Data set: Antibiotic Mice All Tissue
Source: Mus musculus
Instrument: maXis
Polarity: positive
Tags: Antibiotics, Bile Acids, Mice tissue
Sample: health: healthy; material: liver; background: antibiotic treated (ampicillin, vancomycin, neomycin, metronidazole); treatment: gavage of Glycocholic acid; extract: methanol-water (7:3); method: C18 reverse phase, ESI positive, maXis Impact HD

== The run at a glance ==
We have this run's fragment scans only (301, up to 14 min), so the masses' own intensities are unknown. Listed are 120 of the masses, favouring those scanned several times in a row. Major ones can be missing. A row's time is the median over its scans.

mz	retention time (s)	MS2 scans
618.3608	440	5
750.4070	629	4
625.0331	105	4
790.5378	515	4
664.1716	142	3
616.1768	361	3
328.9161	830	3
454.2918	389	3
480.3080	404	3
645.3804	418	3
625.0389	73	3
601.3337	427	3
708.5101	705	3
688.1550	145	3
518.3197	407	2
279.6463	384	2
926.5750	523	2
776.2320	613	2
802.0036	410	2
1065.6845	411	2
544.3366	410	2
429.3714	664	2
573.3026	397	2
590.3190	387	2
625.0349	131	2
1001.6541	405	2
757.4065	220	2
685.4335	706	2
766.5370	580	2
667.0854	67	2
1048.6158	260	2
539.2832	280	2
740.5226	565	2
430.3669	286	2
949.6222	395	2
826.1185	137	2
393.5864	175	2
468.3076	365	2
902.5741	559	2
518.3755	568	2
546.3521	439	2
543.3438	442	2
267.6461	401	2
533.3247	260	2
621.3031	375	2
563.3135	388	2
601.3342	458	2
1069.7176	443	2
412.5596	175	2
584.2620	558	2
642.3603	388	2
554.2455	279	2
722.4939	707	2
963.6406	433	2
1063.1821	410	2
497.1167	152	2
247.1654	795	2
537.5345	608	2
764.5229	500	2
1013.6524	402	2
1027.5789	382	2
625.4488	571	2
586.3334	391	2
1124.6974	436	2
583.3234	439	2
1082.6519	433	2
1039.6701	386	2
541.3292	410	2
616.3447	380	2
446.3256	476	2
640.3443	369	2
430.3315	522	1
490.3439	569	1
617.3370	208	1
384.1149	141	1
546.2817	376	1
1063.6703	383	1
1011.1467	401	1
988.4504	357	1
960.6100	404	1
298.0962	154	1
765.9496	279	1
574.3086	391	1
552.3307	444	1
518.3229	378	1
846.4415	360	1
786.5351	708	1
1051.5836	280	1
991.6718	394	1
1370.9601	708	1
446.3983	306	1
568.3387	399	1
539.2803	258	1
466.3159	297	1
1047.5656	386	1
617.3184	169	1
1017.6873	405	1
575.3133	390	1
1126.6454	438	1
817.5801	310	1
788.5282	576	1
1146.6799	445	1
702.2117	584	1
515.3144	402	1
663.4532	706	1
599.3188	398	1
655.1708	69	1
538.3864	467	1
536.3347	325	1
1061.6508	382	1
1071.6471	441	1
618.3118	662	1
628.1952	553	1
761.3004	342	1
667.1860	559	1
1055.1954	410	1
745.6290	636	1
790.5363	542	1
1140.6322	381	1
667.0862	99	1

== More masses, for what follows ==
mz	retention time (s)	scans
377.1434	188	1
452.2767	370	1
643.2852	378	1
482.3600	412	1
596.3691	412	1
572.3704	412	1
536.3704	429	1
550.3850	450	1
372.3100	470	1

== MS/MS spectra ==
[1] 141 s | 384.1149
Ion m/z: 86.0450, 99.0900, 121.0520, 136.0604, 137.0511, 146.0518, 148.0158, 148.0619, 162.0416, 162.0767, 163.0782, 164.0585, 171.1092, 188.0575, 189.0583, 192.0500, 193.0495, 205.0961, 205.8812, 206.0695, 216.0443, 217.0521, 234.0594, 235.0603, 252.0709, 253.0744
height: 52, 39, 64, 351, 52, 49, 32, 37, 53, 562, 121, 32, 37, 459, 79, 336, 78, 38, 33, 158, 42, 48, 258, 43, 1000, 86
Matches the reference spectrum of S-N6-succinyladenosine. Formula C14H17N5O8, ion [M+H]+, structure O=C(O)CC(Nc1ncnc2c1ncn2C1OC(CO)C(O)C1O)C(=O)O. Belongs to Purine nucleosides.
Peak assignments:
136.0604: C4H10NO4+
148.0619: C6H6N5+
188.0575: C10H8N2O2+•
192.0500: C6H10NO6+
234.0594: C6H10N4O6+•
252.0709: C8H14NO8+

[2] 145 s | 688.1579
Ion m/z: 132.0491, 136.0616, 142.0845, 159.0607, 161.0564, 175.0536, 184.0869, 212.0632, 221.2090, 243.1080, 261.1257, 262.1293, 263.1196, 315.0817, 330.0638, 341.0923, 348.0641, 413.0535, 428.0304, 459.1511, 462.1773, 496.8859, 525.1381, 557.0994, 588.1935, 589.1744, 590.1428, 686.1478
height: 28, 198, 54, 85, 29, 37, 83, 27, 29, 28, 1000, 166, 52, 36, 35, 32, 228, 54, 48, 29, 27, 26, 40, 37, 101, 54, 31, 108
3'-Dephosphocoenzyme A, CC(C)(COP(=O)(O)OP(=O)(O)OCC1OC(n2cnc3c(N)ncnc32)C(O)C1O)C(O)C(=O)NCCC(=O)NCCS; C21H35N7O13P2S, [M+H]+. No standard was run. Confidence 0.96. Likely class: Purine nucleotides.
Ranked candidates for C21H35N7O13P2S [M+H]+:
3'-Dephosphocoenzyme A, CC(C)(COP(=O)(O)OP(=O)(O)OCC1OC(n2cnc3c(N)ncnc32)C(O)C1O)C(O)C(=O)NCCC(=O)NCCS (96%)
something else (4%)
Peak assignments:
136.0616: C5H6N5+ protonated adenine

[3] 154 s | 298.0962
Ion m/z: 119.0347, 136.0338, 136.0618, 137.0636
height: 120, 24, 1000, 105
Likely 5'-methylthioadenosine, CSCC1OC(n2cnc3c(N)ncnc32)C(O)C1O (C11H15N5O3S, [M+H]+). Confidence 0.73.
Ranked candidates for C11H15N5O3S [M+H]+:
5'-methylthioadenosine, CSCC1OC(n2cnc3c(N)ncnc32)C(O)C1O (73%)
something else (27%)
Peak assignments:
119.0347: C5H3N4+
136.0618: C5H6N5+ protonated adenine

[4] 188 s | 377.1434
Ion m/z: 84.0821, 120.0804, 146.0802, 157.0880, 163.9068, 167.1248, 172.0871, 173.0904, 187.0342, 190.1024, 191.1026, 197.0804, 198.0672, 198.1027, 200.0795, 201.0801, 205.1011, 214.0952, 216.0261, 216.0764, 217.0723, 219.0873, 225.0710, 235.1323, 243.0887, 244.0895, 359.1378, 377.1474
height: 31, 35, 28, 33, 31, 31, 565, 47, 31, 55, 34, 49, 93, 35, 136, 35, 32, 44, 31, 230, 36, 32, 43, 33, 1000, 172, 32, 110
Level 3: C17H20N4O6 | [M+H]+ | Riboflavin or isomer | Cc1cc2nc3c(=O)[nH]c(=O)nc-3n(CC(O)C(O)C(O)CO)c2cc1C. Belongs to Organoheterocyclic compounds / Pteridines and derivatives.
Peak assignments:
172.0871: C10H10N3+
200.0795: C8H12N2O4+•
216.0764: C11H10N3O2+
243.0887: C14H13NO3+•
377.1474: C17H21N4O6+ precursor

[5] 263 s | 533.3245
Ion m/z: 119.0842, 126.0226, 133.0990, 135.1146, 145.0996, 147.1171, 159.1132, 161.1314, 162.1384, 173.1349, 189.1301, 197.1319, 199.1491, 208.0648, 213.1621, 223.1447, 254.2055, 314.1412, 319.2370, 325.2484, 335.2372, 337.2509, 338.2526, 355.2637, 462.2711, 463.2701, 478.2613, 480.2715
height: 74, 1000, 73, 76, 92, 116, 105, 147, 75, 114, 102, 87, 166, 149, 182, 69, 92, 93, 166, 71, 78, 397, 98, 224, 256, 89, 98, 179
Tentatively taurohyocholic acid, CC(CCC(=O)NCCS(=O)(=O)O)C1CCC2C3C(O)C(O)C4CC(O)CCC4(C)C3CCC12C or a related isomer (C26H45NO7S, [M+NH4]+). A better scan would help confirm this. Confidence 0.69.
Ranked candidates for C26H45NO7S [M+NH4]+:
taurohyocholic acid, CC(CCC(=O)NCCS(=O)(=O)O)C1CCC2C3C(O)C(O)C4CC(O)CCC4(C)C3CCC12C (36%)
CC(CCC(=O)NCCS(=O)(=O)O)C1CCC2C3(O)CCC4CC(O)CCC4(C)C3CC(O)C12C (13%)
CC(CCC(=O)NCCS(=O)(=O)O)C1CCC2(O)C3C(O)CC4CC(O)CCC4(C)C3CCC12C (6%)
Taurocholic acid, CC(CCC(=O)NCCS(=O)(=O)O)C1CCC2C3C(O)CC4CC(O)CCC4(C)C3CC(O)C12C (4%)
CC(CCC(=O)NCCS(=O)(=O)O)C1CCC2C3C(O)CC4CC(O)CCC4(C)C3(O)CCC12C (3%)
something else (38%)
Peak assignments:
126.0226: C2H8NO3S+
147.1171: C11H15+
159.1132: C7H15N2O2+
161.1314: C12H17+
173.1349: C10H21S+
189.1301: C10H21OS+
197.1319: C15H17+
223.1447: C12H19N2O2+
314.1412: C15H24NO4S+
319.2370: C19H31N2O2+
325.2484: C18H33N2O3+
355.2637: C24H35O2+
463.2701: C23H43O7S+ loss of C3H6N2

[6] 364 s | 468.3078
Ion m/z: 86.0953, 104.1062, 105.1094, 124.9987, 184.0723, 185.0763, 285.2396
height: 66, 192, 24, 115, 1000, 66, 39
lysophosphatidylcholine; LPC 14:0; C22H46NO7P; [M+H]+.
Peak assignments:
104.1062: C5H14NO+
124.9987: C2H6O4P+

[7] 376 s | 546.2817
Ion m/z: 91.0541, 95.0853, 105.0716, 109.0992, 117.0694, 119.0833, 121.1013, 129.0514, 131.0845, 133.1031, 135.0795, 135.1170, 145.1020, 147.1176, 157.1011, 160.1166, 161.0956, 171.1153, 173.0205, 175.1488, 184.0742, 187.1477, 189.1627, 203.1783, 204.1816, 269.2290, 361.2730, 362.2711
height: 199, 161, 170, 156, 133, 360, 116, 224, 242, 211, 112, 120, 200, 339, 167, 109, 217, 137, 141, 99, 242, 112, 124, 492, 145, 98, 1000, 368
Likely the lipid LPS 20:4 (C26H44NO9P, [M+H]+). Confidence 0.88.
Peak assignments:
91.0541: C7H7+
95.0853: C7H11+
117.0694: C9H9+
121.1013: C9H13+
131.0845: C10H11+
135.0795: C9H11O+
135.1170: C10H15+
147.1176: C11H15+
157.1011: C12H13+
161.0956: C11H13O+
173.0205: C3H10O6P+
175.1488: C13H19+
187.1477: C14H19+
189.1627: C14H21+
203.1783: C15H23+
361.2730: C23H37O3+

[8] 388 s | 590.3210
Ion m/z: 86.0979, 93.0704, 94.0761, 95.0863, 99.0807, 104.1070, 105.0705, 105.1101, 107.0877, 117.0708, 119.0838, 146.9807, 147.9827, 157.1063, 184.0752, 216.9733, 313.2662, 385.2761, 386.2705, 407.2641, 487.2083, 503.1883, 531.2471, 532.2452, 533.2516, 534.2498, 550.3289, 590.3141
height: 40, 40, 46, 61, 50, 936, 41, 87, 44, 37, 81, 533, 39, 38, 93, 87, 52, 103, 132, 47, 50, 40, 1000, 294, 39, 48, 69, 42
Tentatively the lipid LPC 22:6 (C30H50NO7P, [M+Na]+). Confidence 0.60.
Peak assignments:
93.0704: C7H9+
95.0863: C7H11+
99.0807: C6H11O+
104.1070: C5H14NO+
105.0705: C8H9+
146.9807: C2H5NaO4P+
385.2761: C28H35N+•
531.2471: C27H41NaO7P+ loss of C3H9N
532.2452: C26H40NNaO7P+ loss of C4H10
550.3289: C30H49NO6P+ loss of HNaO
590.3141: C30H50NNaO7P+ precursor

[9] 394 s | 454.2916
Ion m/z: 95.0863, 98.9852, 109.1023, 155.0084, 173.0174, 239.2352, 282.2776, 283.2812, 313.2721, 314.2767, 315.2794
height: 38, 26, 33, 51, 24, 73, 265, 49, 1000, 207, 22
lysophosphatidylethanolamine; LPE 16:0; C21H44NO7P; [M+H]+.
Peak assignments:
282.2776: C18H36NO+
313.2721: C19H37O3+

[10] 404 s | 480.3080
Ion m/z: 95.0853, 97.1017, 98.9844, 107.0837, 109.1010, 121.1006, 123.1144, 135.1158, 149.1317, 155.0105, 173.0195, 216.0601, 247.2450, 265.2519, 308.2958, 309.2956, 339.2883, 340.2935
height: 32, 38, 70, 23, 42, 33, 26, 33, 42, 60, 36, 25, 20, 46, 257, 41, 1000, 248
lysophosphatidylethanolamine; LPE 18:1; C23H46NO7P; [M+H]+.
Peak assignments:
98.9844: H4O4P+
109.1010: C8H13+
149.1317: C11H17+
155.0105: C3H8O5P+
265.2519: C18H33O+
308.2958: C20H38NO+
339.2883: C21H39O3+

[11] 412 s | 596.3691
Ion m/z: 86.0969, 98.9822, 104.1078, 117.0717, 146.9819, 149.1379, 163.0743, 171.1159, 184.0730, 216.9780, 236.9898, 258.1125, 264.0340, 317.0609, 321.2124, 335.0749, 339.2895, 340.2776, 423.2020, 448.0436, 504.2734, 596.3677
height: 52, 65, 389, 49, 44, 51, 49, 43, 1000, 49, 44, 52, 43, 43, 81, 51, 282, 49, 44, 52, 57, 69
Tentatively the lipid LPC 24:6 (C32H54NO7P, [M+H]+). Confidence 0.56.
Peak assignments:
86.0969: C5H12N+
104.1078: C5H14NO+
163.0743: C10H11O2+
171.1159: C13H15+
258.1125: C15H16NO3+
339.2895: C21H39O3+
596.3677: C32H55NO7P+ precursor

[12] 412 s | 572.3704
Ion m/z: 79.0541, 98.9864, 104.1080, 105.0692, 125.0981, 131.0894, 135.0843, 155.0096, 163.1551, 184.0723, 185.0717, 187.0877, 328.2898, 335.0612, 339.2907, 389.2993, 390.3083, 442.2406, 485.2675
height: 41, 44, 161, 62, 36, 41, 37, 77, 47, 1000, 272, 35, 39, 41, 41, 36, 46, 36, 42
lysophosphatidylcholine; LPC 22:4; C30H54NO7P; [M+H]+.
Peak assignments:
79.0541: C6H7+
105.0692: C8H9+
155.0096: C3H8O5P+
485.2675: C25H42O7P+ loss of C5H13N

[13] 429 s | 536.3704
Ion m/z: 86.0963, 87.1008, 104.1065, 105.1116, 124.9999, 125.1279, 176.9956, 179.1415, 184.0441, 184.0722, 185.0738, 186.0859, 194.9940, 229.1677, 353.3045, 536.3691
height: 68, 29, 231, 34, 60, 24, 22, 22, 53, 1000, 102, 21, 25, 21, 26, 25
Fragments are those of a lysophosphatidylcholine. Mass fits LPC 19:1, C27H54NO7P, as [M+H]+.
Peak assignments:
86.0963: C5H12N+
104.1065: C5H14NO+
124.9999: C2H6O4P+
536.3691: C27H55NO7P+ precursor

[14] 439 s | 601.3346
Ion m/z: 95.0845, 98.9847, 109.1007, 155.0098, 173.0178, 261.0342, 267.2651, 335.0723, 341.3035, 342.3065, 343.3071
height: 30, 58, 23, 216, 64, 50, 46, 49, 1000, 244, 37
Likely the lipid LPI 18:0 (C27H53O12P, [M+H]+). Confidence 0.78.
Peak assignments:
98.9847: H4O4P+
155.0098: C3H8O5P+
335.0723: C9H20O11P+
341.3035: C21H41O3+

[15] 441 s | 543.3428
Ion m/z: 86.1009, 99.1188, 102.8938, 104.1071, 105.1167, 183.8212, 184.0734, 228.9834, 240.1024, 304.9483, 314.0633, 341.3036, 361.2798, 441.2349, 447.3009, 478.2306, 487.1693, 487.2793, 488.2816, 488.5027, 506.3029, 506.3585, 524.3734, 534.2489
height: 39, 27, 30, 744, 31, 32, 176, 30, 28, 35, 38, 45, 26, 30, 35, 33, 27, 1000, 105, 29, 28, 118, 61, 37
Tentatively the lipid LPS 18:0 (C24H48NO9P, [M+NH4]+). Another ion of the same compound would help confirm this. Confidence 0.69.
Peak assignments:
104.1071: C5H14NO+
341.3036: C21H41O3+
487.2793: C20H44N2O9P+ loss of C4H8

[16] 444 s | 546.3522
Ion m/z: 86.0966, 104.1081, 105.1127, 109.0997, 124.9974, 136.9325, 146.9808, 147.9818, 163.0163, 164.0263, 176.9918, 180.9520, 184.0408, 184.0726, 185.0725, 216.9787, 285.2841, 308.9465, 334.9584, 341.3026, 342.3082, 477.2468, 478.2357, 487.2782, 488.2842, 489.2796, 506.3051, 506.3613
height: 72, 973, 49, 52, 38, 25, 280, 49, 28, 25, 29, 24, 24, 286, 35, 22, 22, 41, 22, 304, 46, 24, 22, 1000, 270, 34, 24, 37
Tentatively the lipid LPC 18:0 (C26H54NO7P, [M+Na]+). A better scan would help confirm this. Confidence 0.55.
Peak assignments:
86.0966: C5H12N+
146.9808: C2H5NaO4P+
487.2782: C23H45NaO7P+ loss of C3H9N

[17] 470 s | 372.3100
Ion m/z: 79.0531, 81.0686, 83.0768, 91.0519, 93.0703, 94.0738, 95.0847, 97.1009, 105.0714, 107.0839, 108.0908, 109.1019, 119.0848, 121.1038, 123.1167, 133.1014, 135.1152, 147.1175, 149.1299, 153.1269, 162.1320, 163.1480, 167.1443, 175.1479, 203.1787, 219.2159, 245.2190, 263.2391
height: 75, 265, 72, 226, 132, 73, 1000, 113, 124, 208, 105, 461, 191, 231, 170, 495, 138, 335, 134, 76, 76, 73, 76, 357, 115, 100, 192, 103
Likely the lipid MG 18:2 (C21H38O4, [M+NH4]+). Confidence 0.87.
Peak assignments:
93.0703: C7H9+
95.0847: C7H11+
97.1009: C7H13+
109.1019: C8H13+
119.0848: C9H11+
123.1167: C9H15+
133.1014: C10H13+
147.1175: C11H15+
153.1269: C10H17O+
163.1480: C12H19+
175.1479: C13H19+
203.1787: C15H23+

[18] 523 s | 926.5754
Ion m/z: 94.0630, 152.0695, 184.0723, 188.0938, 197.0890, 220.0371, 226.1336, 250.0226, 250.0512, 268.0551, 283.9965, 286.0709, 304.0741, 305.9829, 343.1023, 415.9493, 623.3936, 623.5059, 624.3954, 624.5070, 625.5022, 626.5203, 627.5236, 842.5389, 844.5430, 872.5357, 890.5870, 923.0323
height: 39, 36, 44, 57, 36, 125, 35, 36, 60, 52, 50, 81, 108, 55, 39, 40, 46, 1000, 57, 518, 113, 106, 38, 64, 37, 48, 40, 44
Tentatively CCC=CCC=CCC=CCC=CCC=CCC=CCCC(=O)OC(COC(=O)CCCCCCCCCCCCCCC)COP(=O)(O)OCCNCC1(O)OCC(O)C(O)C1O or a related isomer (C49H84NO13P, [M+H]+). Confidence 0.54.
Peak assignments:
220.0371: C7H11NO5P+
283.9965: C10H7NO7P+
286.0709: C15H12NO5+
623.5059: C34H71O9+
625.5022: C37H69O7+

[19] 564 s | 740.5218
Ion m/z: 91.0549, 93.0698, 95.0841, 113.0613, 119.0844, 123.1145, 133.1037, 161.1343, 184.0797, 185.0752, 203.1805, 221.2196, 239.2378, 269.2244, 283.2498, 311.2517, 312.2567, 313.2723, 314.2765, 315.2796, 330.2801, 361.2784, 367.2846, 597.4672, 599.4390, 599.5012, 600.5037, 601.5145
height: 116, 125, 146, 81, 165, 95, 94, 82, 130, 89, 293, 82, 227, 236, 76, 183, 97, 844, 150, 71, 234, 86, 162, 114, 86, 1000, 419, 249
phosphatidylethanolamine; PE 36:4; C41H74NO8P; [M+H]+.
Peak assignments:
91.0549: C7H7+
93.0698: C7H9+
119.0844: C9H11+
239.2378: C16H31O+
313.2723: C19H37O3+
330.2801: C22H36NO+
367.2846: C22H39O4+
599.5012: C39H67O4+

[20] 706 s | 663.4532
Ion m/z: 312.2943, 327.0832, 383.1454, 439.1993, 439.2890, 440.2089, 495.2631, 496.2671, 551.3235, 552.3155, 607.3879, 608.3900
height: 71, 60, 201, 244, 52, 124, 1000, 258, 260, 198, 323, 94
C42H63O4P, seen as [M+H]+. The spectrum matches Tris(2,4-di-tert-butylphenyl)phosphate, CC(C)(C)c1ccc(OP(=O)(Oc2ccc(C(C)(C)C)cc2C(C)(C)C)Oc2ccc(C(C)(C)C)cc2C(C)(C)C)c(C(C)(C)C)c1 (MSI level 2).
Peak assignments:
440.2089: C26H33O4P+•
495.2631: C30H40O4P+
607.3879: C38H56O4P+ loss of C4H8

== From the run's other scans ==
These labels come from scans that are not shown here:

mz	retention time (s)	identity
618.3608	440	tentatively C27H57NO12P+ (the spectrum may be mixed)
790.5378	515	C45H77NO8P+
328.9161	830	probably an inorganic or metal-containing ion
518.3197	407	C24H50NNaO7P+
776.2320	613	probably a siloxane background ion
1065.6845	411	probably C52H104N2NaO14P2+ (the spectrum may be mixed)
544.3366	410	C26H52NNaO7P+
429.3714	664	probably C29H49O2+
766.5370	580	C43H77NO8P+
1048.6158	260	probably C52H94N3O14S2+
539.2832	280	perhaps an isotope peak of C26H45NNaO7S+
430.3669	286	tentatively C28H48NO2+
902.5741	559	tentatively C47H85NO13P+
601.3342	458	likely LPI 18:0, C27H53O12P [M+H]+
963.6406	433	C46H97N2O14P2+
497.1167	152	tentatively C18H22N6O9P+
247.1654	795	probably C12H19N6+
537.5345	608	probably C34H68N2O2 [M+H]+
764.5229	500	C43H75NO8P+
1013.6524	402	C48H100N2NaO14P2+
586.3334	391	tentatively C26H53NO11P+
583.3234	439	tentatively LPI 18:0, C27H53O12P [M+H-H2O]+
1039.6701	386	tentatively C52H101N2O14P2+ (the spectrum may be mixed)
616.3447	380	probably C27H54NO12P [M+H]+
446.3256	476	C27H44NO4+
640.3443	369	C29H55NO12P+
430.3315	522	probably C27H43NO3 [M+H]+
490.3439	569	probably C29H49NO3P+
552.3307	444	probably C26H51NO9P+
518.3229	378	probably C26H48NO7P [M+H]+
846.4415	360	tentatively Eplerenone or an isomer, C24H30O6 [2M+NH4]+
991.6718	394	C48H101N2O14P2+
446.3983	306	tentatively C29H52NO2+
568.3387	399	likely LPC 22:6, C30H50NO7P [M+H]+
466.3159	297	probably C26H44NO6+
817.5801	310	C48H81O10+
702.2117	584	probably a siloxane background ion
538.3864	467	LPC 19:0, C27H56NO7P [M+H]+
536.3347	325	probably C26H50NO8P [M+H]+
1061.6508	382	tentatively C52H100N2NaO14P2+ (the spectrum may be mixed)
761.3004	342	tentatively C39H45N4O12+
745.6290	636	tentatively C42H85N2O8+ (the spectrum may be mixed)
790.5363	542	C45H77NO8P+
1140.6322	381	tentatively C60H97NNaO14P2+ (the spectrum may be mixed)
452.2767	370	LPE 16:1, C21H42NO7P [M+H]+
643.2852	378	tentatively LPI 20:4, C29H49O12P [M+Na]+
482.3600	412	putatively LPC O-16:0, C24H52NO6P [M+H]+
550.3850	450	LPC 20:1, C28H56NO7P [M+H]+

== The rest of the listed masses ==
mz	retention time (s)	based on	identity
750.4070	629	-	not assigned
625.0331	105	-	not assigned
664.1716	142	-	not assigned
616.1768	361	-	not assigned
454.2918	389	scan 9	LPE 16:0, C21H44NO7P [M+H]+
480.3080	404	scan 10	LPE 18:1, C23H46NO7P [M+H]+
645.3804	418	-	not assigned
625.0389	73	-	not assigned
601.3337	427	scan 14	likely LPI 18:0, C27H53O12P [M+H]+
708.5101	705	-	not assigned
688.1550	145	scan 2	3'-Dephosphocoenzyme A, C21H35N7O13P2S [M+H]+
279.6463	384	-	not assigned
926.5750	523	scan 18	tentatively CCC=CCC=CCC=CCC=CCC=CCC=CCCC(=O)OC(COC(=O)CCCCCCCCCCCCCCC)COP(=O)(O)OCCNCC1(O)OCC(O)C(O)C1O or an isomer, C49H84NO13P [M+H]+
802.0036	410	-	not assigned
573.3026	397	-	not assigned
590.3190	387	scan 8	tentatively LPC 22:6, C30H50NO7P [M+Na]+
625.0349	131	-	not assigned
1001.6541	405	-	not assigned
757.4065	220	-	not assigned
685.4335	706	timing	probably [M+Na]+ of the molecule that gives 663.4532 (putatively Tris(2,4-di-tert-butylphenyl)phosphate), usually a lab contaminant
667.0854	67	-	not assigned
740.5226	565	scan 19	PE 36:4, C41H74NO8P [M+H]+
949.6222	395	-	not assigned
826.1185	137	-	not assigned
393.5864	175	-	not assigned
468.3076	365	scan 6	LPC 14:0, C22H46NO7P [M+H]+
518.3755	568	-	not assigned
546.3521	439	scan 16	tentatively LPC 18:0, C26H54NO7P [M+Na]+
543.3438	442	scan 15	tentatively LPS 18:0, C24H48NO9P [M+NH4]+
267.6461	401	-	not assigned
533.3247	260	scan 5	tentatively taurohyocholic acid or an isomer, C26H45NO7S [M+NH4]+
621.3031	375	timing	probably [M+H]+ of the molecule that gives 643.2852 (tentatively LPI 20:4)
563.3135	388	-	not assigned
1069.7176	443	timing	probably [2M+Na]+ of the molecule that gives 546.3521 (tentatively LPC 18:0)
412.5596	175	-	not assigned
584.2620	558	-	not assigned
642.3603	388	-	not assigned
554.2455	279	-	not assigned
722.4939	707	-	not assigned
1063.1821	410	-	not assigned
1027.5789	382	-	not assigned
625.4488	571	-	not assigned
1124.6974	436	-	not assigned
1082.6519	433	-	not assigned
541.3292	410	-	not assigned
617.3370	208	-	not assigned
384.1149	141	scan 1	putatively S-N6-succinyladenosine, C14H17N5O8 [M+H]+
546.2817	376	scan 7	likely LPS 20:4, C26H44NO9P [M+H]+
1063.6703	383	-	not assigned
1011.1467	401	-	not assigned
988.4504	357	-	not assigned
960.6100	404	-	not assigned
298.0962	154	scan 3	likely 5'-methylthioadenosine, C11H15N5O3S [M+H]+
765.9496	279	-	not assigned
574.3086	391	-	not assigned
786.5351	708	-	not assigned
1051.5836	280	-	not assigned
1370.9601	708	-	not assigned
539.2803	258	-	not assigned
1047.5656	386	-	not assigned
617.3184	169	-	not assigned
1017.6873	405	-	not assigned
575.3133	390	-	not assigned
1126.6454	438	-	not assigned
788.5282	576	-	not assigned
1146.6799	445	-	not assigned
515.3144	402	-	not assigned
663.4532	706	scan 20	putatively Tris(2,4-di-tert-butylphenyl)phosphate, C42H63O4P [M+H]+, usually a lab contaminant
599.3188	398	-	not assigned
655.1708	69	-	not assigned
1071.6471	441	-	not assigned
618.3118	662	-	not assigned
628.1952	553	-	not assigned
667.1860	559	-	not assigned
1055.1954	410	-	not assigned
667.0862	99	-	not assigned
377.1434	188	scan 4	tentatively Riboflavin or an isomer, C17H20N4O6 [M+H]+
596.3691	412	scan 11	tentatively LPC 24:6, C32H54NO7P [M+H]+
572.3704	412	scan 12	LPC 22:4, C30H54NO7P [M+H]+
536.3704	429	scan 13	LPC 19:1, C27H54NO7P [M+H]+
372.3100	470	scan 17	likely MG 18:2, C21H38O4 [M+NH4]+

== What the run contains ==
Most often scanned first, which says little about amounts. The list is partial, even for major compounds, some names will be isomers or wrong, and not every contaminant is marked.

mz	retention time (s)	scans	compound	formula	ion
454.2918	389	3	LPE 16:0	C21H44NO7P	[M+H]+
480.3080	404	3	LPE 18:1	C23H46NO7P	[M+H]+
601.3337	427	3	likely LPI 18:0	C27H53O12P	[M+H]+
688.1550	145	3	3'-Dephosphocoenzyme A	C21H35N7O13P2S	[M+H]+
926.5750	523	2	tentatively CCC=CCC=CCC=CCC=CCC=CCC=CCCC(=O)OC(COC(=O)CCCCCCCCCCCCCCC)COP(=O)(O)OCCNCC1(O)OCC(O)C(O)C1O or an isomer	C49H84NO13P	[M+H]+
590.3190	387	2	tentatively LPC 22:6	C30H50NO7P	[M+Na]+
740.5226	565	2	PE 36:4	C41H74NO8P	[M+H]+
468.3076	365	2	LPC 14:0	C22H46NO7P	[M+H]+
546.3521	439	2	tentatively LPC 18:0	C26H54NO7P	[M+Na]+
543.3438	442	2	tentatively LPS 18:0	C24H48NO9P	[M+NH4]+
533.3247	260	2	tentatively taurohyocholic acid or an isomer	C26H45NO7S	[M+NH4]+
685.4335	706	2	putatively Tris(2,4-di-tert-butylphenyl)phosphate, usually a lab contaminant	C42H63O4P	probably [M+Na]+
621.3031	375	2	tentatively LPI 20:4	C29H49O12P	probably [M+H]+
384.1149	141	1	putatively S-N6-succinyladenosine	C14H17N5O8	[M+H]+
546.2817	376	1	likely LPS 20:4	C26H44NO9P	[M+H]+
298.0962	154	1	likely 5'-methylthioadenosine	C11H15N5O3S	[M+H]+
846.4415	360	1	tentatively Eplerenone or an isomer	C24H30O6	[2M+NH4]+
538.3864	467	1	LPC 19:0	C27H56NO7P	[M+H]+
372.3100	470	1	likely MG 18:2	C21H38O4	[M+NH4]+
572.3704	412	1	LPC 22:4	C30H54NO7P	[M+H]+
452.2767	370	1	LPE 16:1	C21H42NO7P	[M+H]+
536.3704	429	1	LPC 19:1	C27H54NO7P	[M+H]+
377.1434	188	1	tentatively Riboflavin or an isomer	C17H20N4O6	[M+H]+
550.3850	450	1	LPC 20:1	C28H56NO7P	[M+H]+
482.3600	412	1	putatively LPC O-16:0	C24H52NO6P	[M+H]+
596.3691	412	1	tentatively LPC 24:6	C32H54NO7P	[M+H]+